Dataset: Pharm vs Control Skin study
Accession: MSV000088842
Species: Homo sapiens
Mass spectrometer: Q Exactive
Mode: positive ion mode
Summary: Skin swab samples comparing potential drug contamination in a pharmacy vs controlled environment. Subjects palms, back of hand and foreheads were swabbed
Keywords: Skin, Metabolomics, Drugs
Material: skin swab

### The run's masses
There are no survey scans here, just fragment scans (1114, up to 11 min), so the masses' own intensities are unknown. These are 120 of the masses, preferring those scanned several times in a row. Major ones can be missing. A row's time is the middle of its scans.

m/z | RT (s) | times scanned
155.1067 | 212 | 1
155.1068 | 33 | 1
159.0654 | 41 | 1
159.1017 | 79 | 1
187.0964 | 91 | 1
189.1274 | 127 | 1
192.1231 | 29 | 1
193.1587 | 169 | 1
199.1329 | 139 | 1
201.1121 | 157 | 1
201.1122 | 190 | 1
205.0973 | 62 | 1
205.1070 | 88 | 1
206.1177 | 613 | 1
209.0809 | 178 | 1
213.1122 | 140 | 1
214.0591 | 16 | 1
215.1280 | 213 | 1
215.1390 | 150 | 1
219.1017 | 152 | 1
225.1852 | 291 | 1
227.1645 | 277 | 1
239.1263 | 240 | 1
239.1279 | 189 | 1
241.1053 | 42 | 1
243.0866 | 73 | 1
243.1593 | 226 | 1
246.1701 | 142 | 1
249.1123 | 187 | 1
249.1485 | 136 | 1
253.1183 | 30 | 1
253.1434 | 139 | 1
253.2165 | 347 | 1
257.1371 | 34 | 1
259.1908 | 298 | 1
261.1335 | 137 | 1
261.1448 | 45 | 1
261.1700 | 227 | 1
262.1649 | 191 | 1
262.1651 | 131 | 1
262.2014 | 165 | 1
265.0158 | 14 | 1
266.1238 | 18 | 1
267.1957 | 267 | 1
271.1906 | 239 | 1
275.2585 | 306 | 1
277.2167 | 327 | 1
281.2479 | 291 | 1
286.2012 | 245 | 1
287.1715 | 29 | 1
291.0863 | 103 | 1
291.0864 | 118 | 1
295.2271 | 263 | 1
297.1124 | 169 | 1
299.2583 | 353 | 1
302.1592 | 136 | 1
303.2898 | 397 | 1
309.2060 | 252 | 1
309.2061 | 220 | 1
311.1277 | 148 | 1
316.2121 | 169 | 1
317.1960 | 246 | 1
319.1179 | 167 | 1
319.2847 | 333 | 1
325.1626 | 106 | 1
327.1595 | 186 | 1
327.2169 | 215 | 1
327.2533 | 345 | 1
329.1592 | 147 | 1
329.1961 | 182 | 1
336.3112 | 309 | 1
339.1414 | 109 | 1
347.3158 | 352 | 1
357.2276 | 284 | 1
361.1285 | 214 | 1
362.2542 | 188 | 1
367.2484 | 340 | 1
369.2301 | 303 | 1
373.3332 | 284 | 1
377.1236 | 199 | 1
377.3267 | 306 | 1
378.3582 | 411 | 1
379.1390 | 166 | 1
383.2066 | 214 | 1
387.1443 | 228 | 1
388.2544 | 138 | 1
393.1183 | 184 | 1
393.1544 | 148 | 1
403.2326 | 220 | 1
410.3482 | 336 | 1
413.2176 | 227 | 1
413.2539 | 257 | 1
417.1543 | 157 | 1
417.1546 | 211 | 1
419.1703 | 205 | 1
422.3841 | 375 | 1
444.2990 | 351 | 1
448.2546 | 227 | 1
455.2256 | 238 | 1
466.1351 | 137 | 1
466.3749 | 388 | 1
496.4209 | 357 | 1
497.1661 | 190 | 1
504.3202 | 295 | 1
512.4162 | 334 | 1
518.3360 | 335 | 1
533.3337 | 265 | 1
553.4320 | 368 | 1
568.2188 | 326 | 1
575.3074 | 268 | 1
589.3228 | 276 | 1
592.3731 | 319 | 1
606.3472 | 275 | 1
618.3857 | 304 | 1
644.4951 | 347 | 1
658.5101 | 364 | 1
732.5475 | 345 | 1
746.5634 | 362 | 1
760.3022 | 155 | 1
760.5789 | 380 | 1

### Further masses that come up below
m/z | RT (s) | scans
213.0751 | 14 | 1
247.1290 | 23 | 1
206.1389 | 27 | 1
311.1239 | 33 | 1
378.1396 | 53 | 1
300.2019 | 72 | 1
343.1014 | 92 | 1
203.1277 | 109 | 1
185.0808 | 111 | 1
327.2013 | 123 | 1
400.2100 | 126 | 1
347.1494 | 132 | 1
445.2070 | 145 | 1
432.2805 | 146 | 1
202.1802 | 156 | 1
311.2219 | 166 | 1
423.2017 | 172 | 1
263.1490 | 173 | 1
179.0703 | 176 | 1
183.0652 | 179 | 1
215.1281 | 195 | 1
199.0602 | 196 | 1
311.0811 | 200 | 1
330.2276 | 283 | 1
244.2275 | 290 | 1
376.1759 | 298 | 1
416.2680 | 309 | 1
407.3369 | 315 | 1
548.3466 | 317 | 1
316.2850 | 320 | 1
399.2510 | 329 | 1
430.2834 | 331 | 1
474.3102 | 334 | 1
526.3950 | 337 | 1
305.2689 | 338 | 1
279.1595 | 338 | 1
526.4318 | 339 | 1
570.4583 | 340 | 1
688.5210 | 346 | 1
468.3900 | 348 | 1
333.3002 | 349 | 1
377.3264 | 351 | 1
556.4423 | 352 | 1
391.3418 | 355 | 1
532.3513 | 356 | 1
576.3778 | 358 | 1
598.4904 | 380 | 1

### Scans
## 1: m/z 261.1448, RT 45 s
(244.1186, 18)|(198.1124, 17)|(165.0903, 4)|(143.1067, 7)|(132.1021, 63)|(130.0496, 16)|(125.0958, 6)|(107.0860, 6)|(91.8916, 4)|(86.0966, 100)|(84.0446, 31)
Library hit: gamma-Glutamylleucine; C11H20N2O5; [M+H]+; CC(C)CC(NC(=O)CCC(N)C(=O)O)C(=O)O. A positional isomer or stereoisomer could give the same spectrum.
Peaks: m/z 244.1186 C11H18NO5+ loss of NH3; m/z 198.1124 C10H16NO3+ loss of CH5NO2; m/z 132.1021 C6H14NO2+; m/z 130.0496 C5H8NO3+; m/z 86.0966 C5H12N+; m/z 84.0446 C4H6NO+

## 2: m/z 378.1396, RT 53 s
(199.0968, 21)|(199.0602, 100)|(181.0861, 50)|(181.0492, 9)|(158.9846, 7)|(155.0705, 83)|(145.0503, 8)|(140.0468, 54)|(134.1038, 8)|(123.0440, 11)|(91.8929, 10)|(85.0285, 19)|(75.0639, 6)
[M+NH4]+ of C15H20O10: Glucosyringic acid, COc1cc(C(=O)O)cc(OC)c1OC1OC(CO)C(O)C(O)C1O, or an isomer much like it. (p = 0.93). Class: Tannins.
Chance of each structure for C15H20O10 [M+NH4]+: Glucosyringic acid, COc1cc(C(=O)O)cc(OC)c1OC1OC(CO)C(O)C(O)C1O, p=0.35; Benzoic acid + 1O, 2MeO, O-Hex, COc1cc(C(=O)OC2OC(CO)C(O)C(O)C2O)cc(OC)c1O, p=0.18; none of these, p=0.47
Peaks: m/z 199.0968 C10H15O4+; m/z 199.0602 C9H11O5+; m/z 181.0861 C10H13O3+; m/z 181.0492 C9H9O4+; m/z 155.0705 C8H11O3+; m/z 145.0503 C6H9O4+; m/z 140.0468 C7H8O3+•; m/z 123.0440 C7H7O2+; m/z 85.0285 C4H5O2+

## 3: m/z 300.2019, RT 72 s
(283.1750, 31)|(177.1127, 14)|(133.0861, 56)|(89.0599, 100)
[M+NH4]+ of C12H26O7: Hexaethylene glycol, OCCOCCOCCOCCOCCOCCO. (p = 0.94). Class: Organooxygen compounds.
Chance of each structure for C12H26O7 [M+NH4]+: Hexaethylene glycol, OCCOCCOCCOCCOCCOCCO, p=0.94; none of these, p=0.06
Peaks: m/z 283.1750 C12H27O7+ loss of NH3; m/z 133.0861 C6H13O3+ from *CCOCCOCCO; m/z 89.0599 C4H9O2+ from *CCOCCO

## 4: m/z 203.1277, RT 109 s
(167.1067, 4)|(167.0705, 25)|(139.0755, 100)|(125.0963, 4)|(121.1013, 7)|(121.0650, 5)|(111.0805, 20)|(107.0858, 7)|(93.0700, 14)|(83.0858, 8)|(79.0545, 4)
Tentatively Sebacic acid, O=C(O)CCCCCCCCC(=O)O or a related isomer (C10H18O4, [M+H]+). (p = 0.52).
Chance of each structure for C10H18O4 [M+H]+: Sebacic acid, O=C(O)CCCCCCCCC(=O)O, p=0.43; none of these, p=0.57
Peaks: m/z 167.1067 C10H15O2+ loss of 2 H2O; m/z 139.0755 C8H11O2+; m/z 125.0963 C8H13O+ loss of C2H6O3; m/z 121.1013 C9H13+; m/z 121.0650 C8H9O+; m/z 111.0805 C7H11O+ loss of C3H8O3; m/z 107.0858 C8H11+; m/z 93.0700 C7H9+; m/z 83.0858 C6H11+; m/z 79.0545 C6H7+

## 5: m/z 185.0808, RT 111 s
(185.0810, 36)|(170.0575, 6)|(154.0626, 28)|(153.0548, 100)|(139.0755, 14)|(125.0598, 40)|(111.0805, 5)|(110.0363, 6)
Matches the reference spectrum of 3,4,5-Trimethoxyphenol. Formula C9H12O4, ion [M+H]+, structure COc1cc(O)cc(OC)c1OC.
Peaks: m/z 185.0810 C9H13O4+ (precursor); m/z 154.0626 C8H10O3+•; m/z 153.0548 C8H9O3+ loss of CH4O; m/z 125.0598 C7H9O2+ loss of C2H4O2

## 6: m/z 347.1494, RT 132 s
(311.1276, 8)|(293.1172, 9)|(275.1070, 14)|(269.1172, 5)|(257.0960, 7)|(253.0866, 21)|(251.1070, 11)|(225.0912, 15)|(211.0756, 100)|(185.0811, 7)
Tentatively Oc1ccc2cc1-c1cc(ccc1O)CC(O)C(O)CC(O)C(O)C2 or a related isomer (C19H22O6, [M+H]+). (p = 0.51).
Chance of each structure for C19H22O6 [M+H]+: Oc1ccc2cc1-c1cc(ccc1O)CC(O)C(O)CC(O)C(O)C2, p=0.35; Oc1ccc2cc1-c1cc(ccc1O)CC(O)C(O)C(O)CC(O)C2, p=0.11; none of these, p=0.54
Peaks: m/z 311.1276 C19H19O4+ loss of 2 H2O; m/z 293.1172 C19H17O3+ loss of 3 H2O; m/z 275.1070 C19H15O2+; m/z 269.1172 C17H17O3+ loss of C2H6O3; m/z 257.0960 C19H13O+; m/z 253.0866 C16H13O3+; m/z 251.1070 C17H15O2+; m/z 225.0912 C15H13O2+; m/z 211.0756 C14H11O2+; m/z 185.0811 C9H13O4+

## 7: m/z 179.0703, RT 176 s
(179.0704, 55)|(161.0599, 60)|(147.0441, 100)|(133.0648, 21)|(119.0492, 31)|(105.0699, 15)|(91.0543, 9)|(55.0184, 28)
[M+H]+, C10H10O3, COc1cc(C=CC=O)ccc1O, Coniferyl aldehyde [level 2].
Peaks: m/z 179.0704 C10H11O3+ (precursor); m/z 161.0599 C10H9O2+ loss of H2O; m/z 147.0441 C9H7O2+ coumaroyl acylium; m/z 133.0648 C9H9O+ loss of CH2O2; m/z 119.0492 C8H7O+ loss of C2H4O2; m/z 105.0699 C8H9+ loss of C2H2O3; m/z 91.0543 C7H7+ benzyl/tropylium; m/z 55.0184 C3H3O+

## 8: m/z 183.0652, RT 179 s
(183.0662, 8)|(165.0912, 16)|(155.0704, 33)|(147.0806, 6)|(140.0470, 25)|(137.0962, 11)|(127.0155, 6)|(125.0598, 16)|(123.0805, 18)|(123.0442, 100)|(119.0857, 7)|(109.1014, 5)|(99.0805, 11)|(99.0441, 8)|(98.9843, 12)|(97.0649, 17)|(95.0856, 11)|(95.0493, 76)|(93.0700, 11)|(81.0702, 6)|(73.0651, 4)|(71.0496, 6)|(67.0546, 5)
Tentative: Syringaldehyde (C9H10O4, [M+H]+), Oc1c(OC)cc(C=O)cc1OC, or a close isomer.
Peaks: m/z 183.0662 C9H11O4+ (precursor); m/z 155.0704 C8H11O3+ loss of CO; m/z 140.0470 C7H8O3+•; m/z 123.0442 C7H7O2+ loss of C2H4O2; m/z 95.0493 C6H7O+ loss of C3H4O3; m/z 67.0546 C5H7+

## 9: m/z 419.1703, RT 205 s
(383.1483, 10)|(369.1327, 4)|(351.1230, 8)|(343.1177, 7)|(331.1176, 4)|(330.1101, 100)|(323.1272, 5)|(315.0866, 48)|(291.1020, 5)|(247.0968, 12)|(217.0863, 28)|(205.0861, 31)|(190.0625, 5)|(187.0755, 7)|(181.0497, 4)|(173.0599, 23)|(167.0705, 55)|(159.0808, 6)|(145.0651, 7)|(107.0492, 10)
Level 3: C22H26O8 | [M+H]+ | syringaresinol or isomer | COc1cc(C2OCC3C(c4cc(OC)c(O)c(OC)c4)OCC23)cc(OC)c1O.
Peaks: m/z 383.1483 C22H23O6+ loss of 2 H2O; m/z 351.1230 C21H19O5+; m/z 343.1177 C19H19O6+ loss of C3H8O2; m/z 330.1101 C18H18O6+•; m/z 315.0866 C17H15O6+; m/z 291.1020 C19H15O3+; m/z 247.0968 C14H15O4+; m/z 217.0863 C13H13O3+; m/z 205.0861 C12H13O3+; m/z 187.0755 C12H11O2+; m/z 181.0497 C9H9O4+; m/z 173.0599 C11H9O2+; m/z 167.0705 C9H11O3+; m/z 145.0651 C10H9O+; m/z 107.0492 C7H7O+

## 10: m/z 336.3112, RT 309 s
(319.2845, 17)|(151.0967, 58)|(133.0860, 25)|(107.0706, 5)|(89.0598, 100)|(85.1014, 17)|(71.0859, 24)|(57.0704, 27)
[M+NH4]+ of C18H38O4: Triethylene Glycol Monododecyl Ether, CCCCCCCCCCCCOCCOCCOCCO, or an isomer much like it. (p = 0.93).
Chance of each structure for C18H38O4 [M+NH4]+: Triethylene Glycol Monododecyl Ether, CCCCCCCCCCCCOCCOCCOCCO, p=0.35; 2-[2-[2-(10-methylundecoxy)ethoxy]ethoxy]ethanol, CC(C)CCCCCCCCCOCCOCCOCCO, p=0.06; 2-[2-[2-(3-methylundecoxy)ethoxy]ethoxy]ethanol, CCCCCCCCC(C)CCOCCOCCOCCO, p=0.05; 2-[2-[2-(9-methylundecoxy)ethoxy]ethoxy]ethanol, CCC(C)CCCCCCCCOCCOCCOCCO, p=0.04; 2-[2-[2-(5-methylundecoxy)ethoxy]ethoxy]ethanol, CCCCCCC(C)CCCCOCCOCCOCCO, p=0.03; none of these, p=0.47
Peaks: m/z 319.2845 C18H39O4+ loss of NH3; m/z 151.0967 C6H15O4+; m/z 107.0706 C4H11O3+; m/z 85.1014 C6H13+; m/z 71.0859 C5H11+; m/z 57.0704 C4H9+

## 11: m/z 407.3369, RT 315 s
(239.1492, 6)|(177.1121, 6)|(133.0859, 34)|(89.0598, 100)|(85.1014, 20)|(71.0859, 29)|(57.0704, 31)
[M+H]+ of Laureth-5 (C22H46O6); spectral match. C(COCCOCCOCCOCCCCCCCCCCCC)OCCO Branching and double-bond position are not determined by this spectrum.
Peaks: m/z 239.1492 C10H23O6+; m/z 85.1014 C6H13+; m/z 71.0859 C5H11+; m/z 57.0704 C4H9+

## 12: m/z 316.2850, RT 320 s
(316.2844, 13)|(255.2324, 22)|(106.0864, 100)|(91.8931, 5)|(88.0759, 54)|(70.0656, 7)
[M+H]+ of C18H37NO3; probably N,N-bis(2-hydroxyethyl)tetradecanamide, CCCCCCCCCCCCCC(=O)N(CCO)CCO or a near isomer. (p = 0.73).
Peaks: m/z 316.2844 C18H38NO3+ (precursor); m/z 255.2324 C16H31O2+ loss of C2H7NO; m/z 106.0864 C4H12NO2+; m/z 88.0759 C4H10NO+; m/z 70.0656 C4H8N+

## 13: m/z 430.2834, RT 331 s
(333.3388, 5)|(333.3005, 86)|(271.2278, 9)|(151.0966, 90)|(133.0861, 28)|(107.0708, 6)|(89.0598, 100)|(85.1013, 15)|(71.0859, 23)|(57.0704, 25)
[M+NH4]+ of C19H40O7S; probably 2-[2-(2-tridecoxyethoxy)ethoxy]ethyl hydrogen sulfate, CCCCCCCCCCCCCOCCOCCOCCOS(=O)(=O)O or a near isomer. (p = 0.71).
Peaks: m/z 333.3005 C19H41O4+ loss of H3NO3S; m/z 271.2278 C16H31O3+; m/z 151.0966 C6H15O4+; m/z 133.0861 C6H13O3+; m/z 107.0708 C4H11O3+; m/z 89.0598 C4H9O2+; m/z 85.1013 C6H13+; m/z 71.0859 C5H11+; m/z 57.0704 C4H9+

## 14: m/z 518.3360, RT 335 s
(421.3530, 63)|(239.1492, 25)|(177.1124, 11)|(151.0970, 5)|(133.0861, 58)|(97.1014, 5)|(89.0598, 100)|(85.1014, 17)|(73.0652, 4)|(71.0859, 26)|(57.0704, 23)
Tentatively CCCCCCCCCCCCCOCCOCCOCCOCCOCCOS(=O)(=O)O or a related isomer (C23H48O9S, [M+NH4]+). (p = 0.69).
Peaks: m/z 421.3530 C23H49O6+ loss of H3NO3S; m/z 239.1492 C10H23O6+; m/z 177.1124 C8H17O4+; m/z 151.0970 C6H15O4+; m/z 133.0861 C6H13O3+; m/z 97.1014 C7H13+; m/z 89.0598 C4H9O2+; m/z 85.1014 C6H13+; m/z 73.0652 C4H9O+; m/z 71.0859 C5H11+; m/z 57.0704 C4H9+

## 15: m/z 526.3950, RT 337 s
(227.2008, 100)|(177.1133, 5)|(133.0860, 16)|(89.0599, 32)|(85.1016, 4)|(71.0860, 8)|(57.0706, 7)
[M+NH4]+ of C26H52O9; probably CCCCCCCCCCCC(=O)OCCOCCOCCOCCOCCOCCOCCO or a near isomer. (p = 0.73). Class: Fatty Acyls.
Peaks: m/z 227.2008 C14H27O2+; m/z 177.1133 C8H17O4+; m/z 133.0860 C6H13O3+; m/z 89.0599 C4H9O2+; m/z 85.1016 C6H13+; m/z 71.0860 C5H11+; m/z 57.0706 C4H9+

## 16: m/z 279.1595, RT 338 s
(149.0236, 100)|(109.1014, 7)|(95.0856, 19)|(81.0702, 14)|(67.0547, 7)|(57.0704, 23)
Tentatively Dibutyl phthalate, CCCCOC(=O)c1ccccc1C(=O)OCCCC or a related isomer (C16H22O4, [M+H]+). (p = 0.66).
Peaks: m/z 149.0236 C8H5O3+; m/z 109.1014 C8H13+; m/z 95.0856 C7H11+; m/z 81.0702 C6H9+; m/z 67.0547 C5H7+; m/z 57.0704 C4H9+

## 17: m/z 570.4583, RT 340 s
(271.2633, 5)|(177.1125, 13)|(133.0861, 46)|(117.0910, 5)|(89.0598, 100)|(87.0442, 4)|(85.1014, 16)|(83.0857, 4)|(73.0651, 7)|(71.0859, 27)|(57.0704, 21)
Tentatively CCCCCCCCCCCCCOCCOCCOCCOCCOCCOCCOCCOCCO or a related isomer (C29H60O9, [M+NH4]+). (p = 0.52). Class: Organooxygen compounds.
Chance of each structure for C29H60O9 [M+NH4]+: CCCCCCCCCCCCCOCCOCCOCCOCCOCCOCCOCCOCCO, p=0.41; CC(C)CCCCCCCCCCOCCOCCOCCOCCOCCOCCOCCOCCO, p=0.10; none of these, p=0.49
Peaks: m/z 271.2633 C17H35O2+; m/z 177.1125 C8H17O4+; m/z 133.0861 C6H13O3+; m/z 117.0910 C6H13O2+; m/z 89.0598 C4H9O2+; m/z 87.0442 C4H7O2+; m/z 85.1014 C6H13+; m/z 83.0857 C6H11+; m/z 73.0651 C4H9O+; m/z 71.0859 C5H11+; m/z 57.0704 C4H9+

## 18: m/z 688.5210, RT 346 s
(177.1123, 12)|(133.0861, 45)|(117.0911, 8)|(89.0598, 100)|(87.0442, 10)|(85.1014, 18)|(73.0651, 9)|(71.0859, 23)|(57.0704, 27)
Tentatively CCCCCCCCCCCCOCCOCCOCCOCCOCCOCCOCCOCCOCCOCCOCCO or a related isomer (C34H70O12, [M+NH4]+). (p = 0.57).
Peaks: m/z 177.1123 C8H17O4+; m/z 133.0861 C6H13O3+; m/z 117.0911 C6H13O2+; m/z 89.0598 C4H9O2+; m/z 87.0442 C4H7O2+; m/z 85.1014 C6H13+; m/z 73.0651 C4H9O+; m/z 71.0859 C5H11+; m/z 57.0704 C4H9+

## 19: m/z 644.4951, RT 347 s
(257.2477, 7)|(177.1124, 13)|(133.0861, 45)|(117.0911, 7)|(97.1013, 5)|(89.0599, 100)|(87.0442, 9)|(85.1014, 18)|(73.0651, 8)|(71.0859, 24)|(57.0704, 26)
Tentatively CCCCCCCCCCCCOCCOCCOCCOCCOCCOCCOCCOCCOCCOCCO or a related isomer (C32H66O11, [M+NH4]+). (p = 0.54).
Peaks: m/z 257.2477 C16H33O2+; m/z 177.1124 C8H17O4+; m/z 133.0861 C6H13O3+; m/z 117.0911 C6H13O2+; m/z 97.1013 C7H13+; m/z 89.0599 C4H9O2+; m/z 87.0442 C4H7O2+; m/z 85.1014 C6H13+; m/z 73.0651 C4H9O+; m/z 71.0859 C5H11+; m/z 57.0704 C4H9+

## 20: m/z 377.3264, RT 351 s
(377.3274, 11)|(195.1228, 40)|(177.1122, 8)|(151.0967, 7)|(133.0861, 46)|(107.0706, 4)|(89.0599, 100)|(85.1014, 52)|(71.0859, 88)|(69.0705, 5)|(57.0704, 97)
Tentatively 2-[2-[2-(2-tridecoxyethoxy)ethoxy]ethoxy]ethanol, CCCCCCCCCCCCCOCCOCCOCCOCCO or a related isomer (C21H44O5, [M+H]+). (p = 0.58).
Peaks: m/z 377.3274 C21H45O5+ (precursor); m/z 195.1228 C8H19O5+; m/z 151.0967 C6H15O4+; m/z 107.0706 C4H11O3+; m/z 85.1014 C6H13+; m/z 71.0859 C5H11+; m/z 69.0705 C5H9+; m/z 57.0704 C4H9+

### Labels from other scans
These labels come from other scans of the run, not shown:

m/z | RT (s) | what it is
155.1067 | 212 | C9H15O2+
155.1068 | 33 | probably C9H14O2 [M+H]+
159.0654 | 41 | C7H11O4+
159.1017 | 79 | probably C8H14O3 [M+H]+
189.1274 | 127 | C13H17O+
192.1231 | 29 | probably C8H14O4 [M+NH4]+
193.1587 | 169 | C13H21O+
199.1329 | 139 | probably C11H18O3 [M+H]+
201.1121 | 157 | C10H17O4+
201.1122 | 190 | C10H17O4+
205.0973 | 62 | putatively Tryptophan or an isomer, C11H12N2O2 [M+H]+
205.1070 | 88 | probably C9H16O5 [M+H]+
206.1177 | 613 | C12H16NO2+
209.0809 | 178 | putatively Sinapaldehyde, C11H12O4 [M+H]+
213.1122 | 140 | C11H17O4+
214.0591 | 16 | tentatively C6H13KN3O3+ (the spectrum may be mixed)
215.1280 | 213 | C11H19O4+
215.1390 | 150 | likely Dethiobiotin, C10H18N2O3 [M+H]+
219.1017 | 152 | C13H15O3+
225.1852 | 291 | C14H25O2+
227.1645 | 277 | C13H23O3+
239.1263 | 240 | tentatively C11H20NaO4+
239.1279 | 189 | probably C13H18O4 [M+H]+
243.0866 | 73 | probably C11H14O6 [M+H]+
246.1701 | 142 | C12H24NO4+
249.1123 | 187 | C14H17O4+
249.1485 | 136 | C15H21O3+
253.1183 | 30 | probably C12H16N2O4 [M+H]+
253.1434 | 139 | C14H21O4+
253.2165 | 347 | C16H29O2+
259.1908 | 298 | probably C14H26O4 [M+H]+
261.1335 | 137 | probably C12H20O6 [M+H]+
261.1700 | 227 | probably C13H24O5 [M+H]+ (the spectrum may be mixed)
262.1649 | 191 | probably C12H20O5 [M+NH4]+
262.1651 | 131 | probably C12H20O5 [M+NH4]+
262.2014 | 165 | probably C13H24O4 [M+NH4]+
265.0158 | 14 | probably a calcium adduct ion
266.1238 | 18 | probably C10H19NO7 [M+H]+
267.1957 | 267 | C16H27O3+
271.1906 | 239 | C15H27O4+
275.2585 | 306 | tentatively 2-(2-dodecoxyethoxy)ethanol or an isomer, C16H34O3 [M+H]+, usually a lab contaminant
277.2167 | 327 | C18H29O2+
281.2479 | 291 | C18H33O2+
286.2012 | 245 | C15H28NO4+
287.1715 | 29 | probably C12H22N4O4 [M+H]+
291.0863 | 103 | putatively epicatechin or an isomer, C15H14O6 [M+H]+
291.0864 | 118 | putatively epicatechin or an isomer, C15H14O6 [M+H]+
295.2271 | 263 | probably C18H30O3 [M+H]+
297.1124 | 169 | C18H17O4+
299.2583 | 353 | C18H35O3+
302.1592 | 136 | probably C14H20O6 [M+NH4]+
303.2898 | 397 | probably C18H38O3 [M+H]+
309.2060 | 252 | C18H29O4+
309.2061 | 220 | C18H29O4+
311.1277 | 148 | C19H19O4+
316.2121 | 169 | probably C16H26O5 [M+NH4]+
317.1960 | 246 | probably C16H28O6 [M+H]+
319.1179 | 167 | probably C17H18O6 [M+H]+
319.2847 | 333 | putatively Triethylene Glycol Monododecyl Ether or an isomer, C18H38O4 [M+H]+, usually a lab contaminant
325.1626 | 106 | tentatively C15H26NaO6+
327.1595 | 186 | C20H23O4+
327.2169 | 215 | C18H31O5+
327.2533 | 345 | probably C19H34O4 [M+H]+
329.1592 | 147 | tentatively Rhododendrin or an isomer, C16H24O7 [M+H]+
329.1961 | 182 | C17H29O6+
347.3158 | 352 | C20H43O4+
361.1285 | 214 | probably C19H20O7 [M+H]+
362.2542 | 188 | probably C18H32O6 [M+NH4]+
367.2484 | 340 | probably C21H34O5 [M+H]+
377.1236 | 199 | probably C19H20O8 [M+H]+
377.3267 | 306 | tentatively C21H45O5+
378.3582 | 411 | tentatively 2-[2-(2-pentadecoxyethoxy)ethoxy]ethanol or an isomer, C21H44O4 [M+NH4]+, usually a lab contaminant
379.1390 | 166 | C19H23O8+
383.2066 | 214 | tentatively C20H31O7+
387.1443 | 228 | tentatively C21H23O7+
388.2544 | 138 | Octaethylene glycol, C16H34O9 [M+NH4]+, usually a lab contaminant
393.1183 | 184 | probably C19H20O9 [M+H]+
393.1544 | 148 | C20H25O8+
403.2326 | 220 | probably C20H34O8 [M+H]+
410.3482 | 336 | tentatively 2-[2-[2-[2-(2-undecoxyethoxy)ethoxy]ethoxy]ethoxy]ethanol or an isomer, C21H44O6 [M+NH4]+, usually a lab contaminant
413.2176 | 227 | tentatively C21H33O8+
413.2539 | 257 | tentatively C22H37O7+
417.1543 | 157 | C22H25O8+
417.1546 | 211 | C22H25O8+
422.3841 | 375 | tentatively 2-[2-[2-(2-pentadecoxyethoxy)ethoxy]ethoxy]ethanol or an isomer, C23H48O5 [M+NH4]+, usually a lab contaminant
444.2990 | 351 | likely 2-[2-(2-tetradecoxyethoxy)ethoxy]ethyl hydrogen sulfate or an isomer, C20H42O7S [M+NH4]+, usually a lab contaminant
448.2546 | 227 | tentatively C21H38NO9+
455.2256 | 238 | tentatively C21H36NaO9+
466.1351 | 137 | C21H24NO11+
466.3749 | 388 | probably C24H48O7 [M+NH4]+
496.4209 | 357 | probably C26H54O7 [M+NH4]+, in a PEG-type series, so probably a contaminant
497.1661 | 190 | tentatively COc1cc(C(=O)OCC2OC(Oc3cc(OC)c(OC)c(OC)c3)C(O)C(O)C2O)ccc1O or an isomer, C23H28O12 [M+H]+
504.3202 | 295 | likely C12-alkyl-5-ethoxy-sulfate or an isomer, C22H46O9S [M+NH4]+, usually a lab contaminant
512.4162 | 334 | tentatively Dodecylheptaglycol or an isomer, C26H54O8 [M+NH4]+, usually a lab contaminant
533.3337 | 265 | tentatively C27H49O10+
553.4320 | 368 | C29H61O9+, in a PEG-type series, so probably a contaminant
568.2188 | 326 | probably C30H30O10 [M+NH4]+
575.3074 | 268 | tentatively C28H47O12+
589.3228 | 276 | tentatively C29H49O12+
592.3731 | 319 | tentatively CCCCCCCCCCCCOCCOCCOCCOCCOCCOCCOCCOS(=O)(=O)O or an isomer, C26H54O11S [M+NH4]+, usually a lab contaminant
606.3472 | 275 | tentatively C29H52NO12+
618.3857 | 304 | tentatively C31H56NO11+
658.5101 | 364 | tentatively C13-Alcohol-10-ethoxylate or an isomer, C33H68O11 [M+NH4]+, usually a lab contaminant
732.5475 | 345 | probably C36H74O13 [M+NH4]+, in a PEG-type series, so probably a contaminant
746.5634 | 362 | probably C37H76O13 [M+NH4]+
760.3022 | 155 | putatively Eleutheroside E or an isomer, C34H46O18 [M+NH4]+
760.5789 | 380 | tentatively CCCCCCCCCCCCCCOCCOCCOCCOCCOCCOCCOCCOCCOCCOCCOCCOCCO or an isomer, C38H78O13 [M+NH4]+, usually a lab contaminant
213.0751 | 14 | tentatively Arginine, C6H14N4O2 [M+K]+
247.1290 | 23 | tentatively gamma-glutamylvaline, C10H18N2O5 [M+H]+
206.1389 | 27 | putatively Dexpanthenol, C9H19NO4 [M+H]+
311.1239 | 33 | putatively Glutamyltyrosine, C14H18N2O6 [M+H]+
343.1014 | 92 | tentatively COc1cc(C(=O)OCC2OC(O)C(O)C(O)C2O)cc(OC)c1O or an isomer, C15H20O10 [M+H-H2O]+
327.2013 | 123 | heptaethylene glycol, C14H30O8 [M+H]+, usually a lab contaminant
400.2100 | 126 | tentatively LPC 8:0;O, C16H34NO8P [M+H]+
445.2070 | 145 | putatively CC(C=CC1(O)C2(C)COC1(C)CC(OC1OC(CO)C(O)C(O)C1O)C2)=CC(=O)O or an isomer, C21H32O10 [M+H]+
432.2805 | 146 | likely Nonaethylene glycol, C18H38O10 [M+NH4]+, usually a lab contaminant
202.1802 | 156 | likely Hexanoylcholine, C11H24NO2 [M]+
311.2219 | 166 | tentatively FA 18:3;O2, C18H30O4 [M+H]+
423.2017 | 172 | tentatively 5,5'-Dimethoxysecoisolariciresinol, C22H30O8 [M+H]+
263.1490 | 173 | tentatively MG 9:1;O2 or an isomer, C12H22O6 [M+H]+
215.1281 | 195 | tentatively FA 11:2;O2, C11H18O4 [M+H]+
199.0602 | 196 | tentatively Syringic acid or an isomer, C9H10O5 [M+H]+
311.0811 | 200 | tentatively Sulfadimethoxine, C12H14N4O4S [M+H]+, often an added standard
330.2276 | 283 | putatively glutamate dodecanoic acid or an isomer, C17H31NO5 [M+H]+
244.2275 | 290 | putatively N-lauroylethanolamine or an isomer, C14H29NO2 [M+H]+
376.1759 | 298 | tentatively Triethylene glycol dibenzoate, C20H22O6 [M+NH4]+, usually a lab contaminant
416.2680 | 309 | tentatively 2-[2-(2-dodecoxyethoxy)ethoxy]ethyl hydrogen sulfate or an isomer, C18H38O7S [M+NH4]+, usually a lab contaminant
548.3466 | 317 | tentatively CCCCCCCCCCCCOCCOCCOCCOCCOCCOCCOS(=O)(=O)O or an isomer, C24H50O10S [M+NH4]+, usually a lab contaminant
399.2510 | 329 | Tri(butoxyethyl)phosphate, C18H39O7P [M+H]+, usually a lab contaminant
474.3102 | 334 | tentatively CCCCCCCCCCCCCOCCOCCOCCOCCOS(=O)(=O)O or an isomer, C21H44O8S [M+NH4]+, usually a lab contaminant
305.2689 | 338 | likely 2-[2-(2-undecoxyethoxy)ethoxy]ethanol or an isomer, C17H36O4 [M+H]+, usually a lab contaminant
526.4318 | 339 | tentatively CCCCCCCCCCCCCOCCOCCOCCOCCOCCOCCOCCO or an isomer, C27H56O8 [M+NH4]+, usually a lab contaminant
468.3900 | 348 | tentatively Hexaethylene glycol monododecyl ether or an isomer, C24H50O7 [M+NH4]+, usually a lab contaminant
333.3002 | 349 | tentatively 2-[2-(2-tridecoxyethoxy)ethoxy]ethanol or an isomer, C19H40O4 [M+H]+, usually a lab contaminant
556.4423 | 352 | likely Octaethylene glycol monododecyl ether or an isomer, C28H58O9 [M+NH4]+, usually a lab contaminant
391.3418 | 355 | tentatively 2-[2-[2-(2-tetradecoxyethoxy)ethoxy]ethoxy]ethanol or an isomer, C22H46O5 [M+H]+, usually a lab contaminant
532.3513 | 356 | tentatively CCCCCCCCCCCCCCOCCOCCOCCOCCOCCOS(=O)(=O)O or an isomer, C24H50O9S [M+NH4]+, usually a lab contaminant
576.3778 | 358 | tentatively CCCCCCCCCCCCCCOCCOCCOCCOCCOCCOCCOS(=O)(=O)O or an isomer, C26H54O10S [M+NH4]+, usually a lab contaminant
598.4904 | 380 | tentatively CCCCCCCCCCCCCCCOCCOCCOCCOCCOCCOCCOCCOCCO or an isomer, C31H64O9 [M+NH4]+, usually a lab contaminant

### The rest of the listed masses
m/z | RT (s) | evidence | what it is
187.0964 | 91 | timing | probably [M+H-H2O]+ of the molecule that gives 205.1070 (C9H16O5)
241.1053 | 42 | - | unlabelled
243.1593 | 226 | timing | probably [M+H-H2O]+ of the molecule that gives 261.1700 (C13H24O5)
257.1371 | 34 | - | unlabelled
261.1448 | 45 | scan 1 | putatively gamma-Glutamylleucine or an isomer, C11H20N2O5 [M+H]+
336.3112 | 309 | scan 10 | Triethylene Glycol Monododecyl Ether or an isomer, C18H38O4 [M+NH4]+, usually a lab contaminant
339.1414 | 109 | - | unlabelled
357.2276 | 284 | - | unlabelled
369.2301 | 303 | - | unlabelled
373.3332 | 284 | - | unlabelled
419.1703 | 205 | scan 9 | tentatively syringaresinol or an isomer, C22H26O8 [M+H]+
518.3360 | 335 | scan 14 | tentatively CCCCCCCCCCCCCOCCOCCOCCOCCOCCOS(=O)(=O)O or an isomer, C23H48O9S [M+NH4]+, usually a lab contaminant
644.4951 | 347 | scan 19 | tentatively CCCCCCCCCCCCOCCOCCOCCOCCOCCOCCOCCOCCOCCOCCO or an isomer, C32H66O11 [M+NH4]+, usually a lab contaminant
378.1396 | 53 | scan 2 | Glucosyringic acid or an isomer, C15H20O10 [M+NH4]+
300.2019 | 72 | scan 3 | Hexaethylene glycol, C12H26O7 [M+NH4]+, usually a lab contaminant
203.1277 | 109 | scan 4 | tentatively Sebacic acid or an isomer, C10H18O4 [M+H]+
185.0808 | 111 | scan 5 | putatively 3,4,5-Trimethoxyphenol, C9H12O4 [M+H]+
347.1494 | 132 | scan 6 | tentatively Oc1ccc2cc1-c1cc(ccc1O)CC(O)C(O)CC(O)C(O)C2 or an isomer, C19H22O6 [M+H]+
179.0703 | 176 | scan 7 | putatively Coniferyl aldehyde, C10H10O3 [M+H]+
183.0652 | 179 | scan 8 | tentatively Syringaldehyde or an isomer, C9H10O4 [M+H]+
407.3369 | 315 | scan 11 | putatively Laureth-5 or an isomer, C22H46O6 [M+H]+, usually a lab contaminant
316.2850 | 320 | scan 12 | likely N,N-bis(2-hydroxyethyl)tetradecanamide or an isomer, C18H37NO3 [M+H]+, usually a lab contaminant
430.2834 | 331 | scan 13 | likely 2-[2-(2-tridecoxyethoxy)ethoxy]ethyl hydrogen sulfate or an isomer, C19H40O7S [M+NH4]+, usually a lab contaminant
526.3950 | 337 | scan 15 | likely CCCCCCCCCCCC(=O)OCCOCCOCCOCCOCCOCCOCCO or an isomer, C26H52O9 [M+NH4]+, usually a lab contaminant
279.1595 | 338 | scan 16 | tentatively Dibutyl phthalate or an isomer, C16H22O4 [M+H]+, usually a lab contaminant
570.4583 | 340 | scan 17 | tentatively CCCCCCCCCCCCCOCCOCCOCCOCCOCCOCCOCCOCCO or an isomer, C29H60O9 [M+NH4]+, usually a lab contaminant
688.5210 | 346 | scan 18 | tentatively CCCCCCCCCCCCOCCOCCOCCOCCOCCOCCOCCOCCOCCOCCOCCO or an isomer, C34H70O12 [M+NH4]+, usually a lab contaminant
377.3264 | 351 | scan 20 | tentatively 2-[2-[2-(2-tridecoxyethoxy)ethoxy]ethoxy]ethanol or an isomer, C21H44O5 [M+H]+, usually a lab contaminant

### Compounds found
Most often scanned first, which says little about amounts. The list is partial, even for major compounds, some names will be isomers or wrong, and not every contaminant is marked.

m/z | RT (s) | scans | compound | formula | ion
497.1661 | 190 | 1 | tentatively COc1cc(C(=O)OCC2OC(Oc3cc(OC)c(OC)c(OC)c3)C(O)C(O)C2O)ccc1O or an isomer | C23H28O12 | [M+H]+
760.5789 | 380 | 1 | tentatively CCCCCCCCCCCCCCOCCOCCOCCOCCOCCOCCOCCOCCOCCOCCOCCOCCO or an isomer, usually a lab contaminant | C38H78O13 | [M+NH4]+
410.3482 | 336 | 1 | tentatively 2-[2-[2-[2-(2-undecoxyethoxy)ethoxy]ethoxy]ethoxy]ethanol or an isomer, usually a lab contaminant | C21H44O6 | [M+NH4]+
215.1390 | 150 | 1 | likely Dethiobiotin | C10H18N2O3 | [M+H]+
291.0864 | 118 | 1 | putatively epicatechin or an isomer | C15H14O6 | [M+H]+
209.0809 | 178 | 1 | putatively Sinapaldehyde | C11H12O4 | [M+H]+
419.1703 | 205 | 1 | tentatively syringaresinol or an isomer | C22H26O8 | [M+H]+
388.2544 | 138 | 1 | Octaethylene glycol, usually a lab contaminant | C16H34O9 | [M+NH4]+
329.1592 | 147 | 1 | tentatively Rhododendrin or an isomer | C16H24O7 | [M+H]+
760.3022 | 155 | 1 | putatively Eleutheroside E or an isomer | C34H46O18 | [M+NH4]+
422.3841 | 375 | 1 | tentatively 2-[2-[2-(2-pentadecoxyethoxy)ethoxy]ethoxy]ethanol or an isomer, usually a lab contaminant | C23H48O5 | [M+NH4]+
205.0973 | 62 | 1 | putatively Tryptophan or an isomer | C11H12N2O2 | [M+H]+
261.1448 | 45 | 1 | putatively gamma-Glutamylleucine or an isomer | C11H20N2O5 | [M+H]+
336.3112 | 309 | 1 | Triethylene Glycol Monododecyl Ether or an isomer, usually a lab contaminant | C18H38O4 | [M+NH4]+
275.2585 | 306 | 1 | tentatively 2-(2-dodecoxyethoxy)ethanol or an isomer, usually a lab contaminant | C16H34O3 | [M+H]+
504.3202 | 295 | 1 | likely C12-alkyl-5-ethoxy-sulfate or an isomer, usually a lab contaminant | C22H46O9S | [M+NH4]+
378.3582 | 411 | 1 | tentatively 2-[2-(2-pentadecoxyethoxy)ethoxy]ethanol or an isomer, usually a lab contaminant | C21H44O4 | [M+NH4]+
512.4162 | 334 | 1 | tentatively Dodecylheptaglycol or an isomer, usually a lab contaminant | C26H54O8 | [M+NH4]+
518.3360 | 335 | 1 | tentatively CCCCCCCCCCCCCOCCOCCOCCOCCOCCOS(=O)(=O)O or an isomer, usually a lab contaminant | C23H48O9S | [M+NH4]+
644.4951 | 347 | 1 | tentatively CCCCCCCCCCCCOCCOCCOCCOCCOCCOCCOCCOCCOCCOCCO or an isomer, usually a lab contaminant | C32H66O11 | [M+NH4]+
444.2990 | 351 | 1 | likely 2-[2-(2-tetradecoxyethoxy)ethoxy]ethyl hydrogen sulfate or an isomer, usually a lab contaminant | C20H42O7S | [M+NH4]+
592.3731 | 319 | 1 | tentatively CCCCCCCCCCCCOCCOCCOCCOCCOCCOCCOCCOS(=O)(=O)O or an isomer, usually a lab contaminant | C26H54O11S | [M+NH4]+
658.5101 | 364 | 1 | tentatively C13-Alcohol-10-ethoxylate or an isomer, usually a lab contaminant | C33H68O11 | [M+NH4]+
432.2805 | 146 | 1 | likely Nonaethylene glycol, usually a lab contaminant | C18H38O10 | [M+NH4]+
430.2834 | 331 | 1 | likely 2-[2-(2-tridecoxyethoxy)ethoxy]ethyl hydrogen sulfate or an isomer, usually a lab contaminant | C19H40O7S | [M+NH4]+
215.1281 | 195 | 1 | tentatively FA 11:2;O2 | C11H18O4 | [M+H]+
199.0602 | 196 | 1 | tentatively Syringic acid or an isomer | C9H10O5 | [M+H]+
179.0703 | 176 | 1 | putatively Coniferyl aldehyde | C10H10O3 | [M+H]+
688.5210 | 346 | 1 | tentatively CCCCCCCCCCCCOCCOCCOCCOCCOCCOCCOCCOCCOCCOCCOCCO or an isomer, usually a lab contaminant | C34H70O12 | [M+NH4]+
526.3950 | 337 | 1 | likely CCCCCCCCCCCC(=O)OCCOCCOCCOCCOCCOCCOCCO or an isomer, usually a lab contaminant | C26H52O9 | [M+NH4]+
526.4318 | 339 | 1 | tentatively CCCCCCCCCCCCCOCCOCCOCCOCCOCCOCCOCCO or an isomer, usually a lab contaminant | C27H56O8 | [M+NH4]+
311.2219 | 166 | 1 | tentatively FA 18:3;O2 | C18H30O4 | [M+H]+
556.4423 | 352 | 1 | likely Octaethylene glycol monododecyl ether or an isomer, usually a lab contaminant | C28H58O9 | [M+NH4]+
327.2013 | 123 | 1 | heptaethylene glycol, usually a lab contaminant | C14H30O8 | [M+H]+
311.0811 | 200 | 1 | tentatively Sulfadimethoxine, often an added standard | C12H14N4O4S | [M+H]+
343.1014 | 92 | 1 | tentatively COc1cc(C(=O)OCC2OC(O)C(O)C(O)C2O)cc(OC)c1O or an isomer | C15H20O10 | [M+H-H2O]+
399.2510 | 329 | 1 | Tri(butoxyethyl)phosphate, usually a lab contaminant | C18H39O7P | [M+H]+
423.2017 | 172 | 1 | tentatively 5,5'-Dimethoxysecoisolariciresinol | C22H30O8 | [M+H]+
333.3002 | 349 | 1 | tentatively 2-[2-(2-tridecoxyethoxy)ethoxy]ethanol or an isomer, usually a lab contaminant | C19H40O4 | [M+H]+
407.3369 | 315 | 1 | putatively Laureth-5 or an isomer, usually a lab contaminant | C22H46O6 | [M+H]+
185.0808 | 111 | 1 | putatively 3,4,5-Trimethoxyphenol | C9H12O4 | [M+H]+
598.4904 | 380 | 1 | tentatively CCCCCCCCCCCCCCCOCCOCCOCCOCCOCCOCCOCCOCCO or an isomer, usually a lab contaminant | C31H64O9 | [M+NH4]+
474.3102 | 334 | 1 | tentatively CCCCCCCCCCCCCOCCOCCOCCOCCOS(=O)(=O)O or an isomer, usually a lab contaminant | C21H44O8S | [M+NH4]+
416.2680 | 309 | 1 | tentatively 2-[2-(2-dodecoxyethoxy)ethoxy]ethyl hydrogen sulfate or an isomer, usually a lab contaminant | C18H38O7S | [M+NH4]+
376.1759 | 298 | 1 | tentatively Triethylene glycol dibenzoate, usually a lab contaminant | C20H22O6 | [M+NH4]+
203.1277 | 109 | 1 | tentatively Sebacic acid or an isomer | C10H18O4 | [M+H]+
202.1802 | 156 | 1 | likely Hexanoylcholine | C11H24NO2 | [M]+
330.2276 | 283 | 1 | putatively glutamate dodecanoic acid or an isomer | C17H31NO5 | [M+H]+
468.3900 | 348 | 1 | tentatively Hexaethylene glycol monododecyl ether or an isomer, usually a lab contaminant | C24H50O7 | [M+NH4]+
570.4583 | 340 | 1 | tentatively CCCCCCCCCCCCCOCCOCCOCCOCCOCCOCCOCCOCCO or an isomer, usually a lab contaminant | C29H60O9 | [M+NH4]+
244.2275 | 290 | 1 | putatively N-lauroylethanolamine or an isomer | C14H29NO2 | [M+H]+
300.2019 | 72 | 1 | Hexaethylene glycol, usually a lab contaminant | C12H26O7 | [M+NH4]+
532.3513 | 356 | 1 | tentatively CCCCCCCCCCCCCCOCCOCCOCCOCCOCCOS(=O)(=O)O or an isomer, usually a lab contaminant | C24H50O9S | [M+NH4]+
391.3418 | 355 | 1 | tentatively 2-[2-[2-(2-tetradecoxyethoxy)ethoxy]ethoxy]ethanol or an isomer, usually a lab contaminant | C22H46O5 | [M+H]+
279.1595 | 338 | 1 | tentatively Dibutyl phthalate or an isomer, usually a lab contaminant | C16H22O4 | [M+H]+
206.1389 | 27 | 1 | putatively Dexpanthenol | C9H19NO4 | [M+H]+
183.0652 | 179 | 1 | tentatively Syringaldehyde or an isomer | C9H10O4 | [M+H]+
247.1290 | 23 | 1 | tentatively gamma-glutamylvaline | C10H18N2O5 | [M+H]+
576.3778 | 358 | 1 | tentatively CCCCCCCCCCCCCCOCCOCCOCCOCCOCCOCCOS(=O)(=O)O or an isomer, usually a lab contaminant | C26H54O10S | [M+NH4]+
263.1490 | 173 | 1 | tentatively MG 9:1;O2 or an isomer | C12H22O6 | [M+H]+
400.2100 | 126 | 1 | tentatively LPC 8:0;O | C16H34NO8P | [M+H]+
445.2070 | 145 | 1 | putatively CC(C=CC1(O)C2(C)COC1(C)CC(OC1OC(CO)C(O)C(O)C1O)C2)=CC(=O)O or an isomer | C21H32O10 | [M+H]+
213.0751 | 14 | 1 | tentatively Arginine | C6H14N4O2 | [M+K]+
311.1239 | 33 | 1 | putatively Glutamyltyrosine | C14H18N2O6 | [M+H]+
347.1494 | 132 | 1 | tentatively Oc1ccc2cc1-c1cc(ccc1O)CC(O)C(O)CC(O)C(O)C2 or an isomer | C19H22O6 | [M+H]+
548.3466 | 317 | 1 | tentatively CCCCCCCCCCCCOCCOCCOCCOCCOCCOCCOS(=O)(=O)O or an isomer, usually a lab contaminant | C24H50O10S | [M+NH4]+
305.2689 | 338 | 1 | likely 2-[2-(2-undecoxyethoxy)ethoxy]ethanol or an isomer, usually a lab contaminant | C17H36O4 | [M+H]+
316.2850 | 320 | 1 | likely N,N-bis(2-hydroxyethyl)tetradecanamide or an isomer, usually a lab contaminant | C18H37NO3 | [M+H]+
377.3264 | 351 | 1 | tentatively 2-[2-[2-(2-tridecoxyethoxy)ethoxy]ethoxy]ethanol or an isomer, usually a lab contaminant | C21H44O5 | [M+H]+
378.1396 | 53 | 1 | Glucosyringic acid or an isomer | C15H20O10 | [M+NH4]+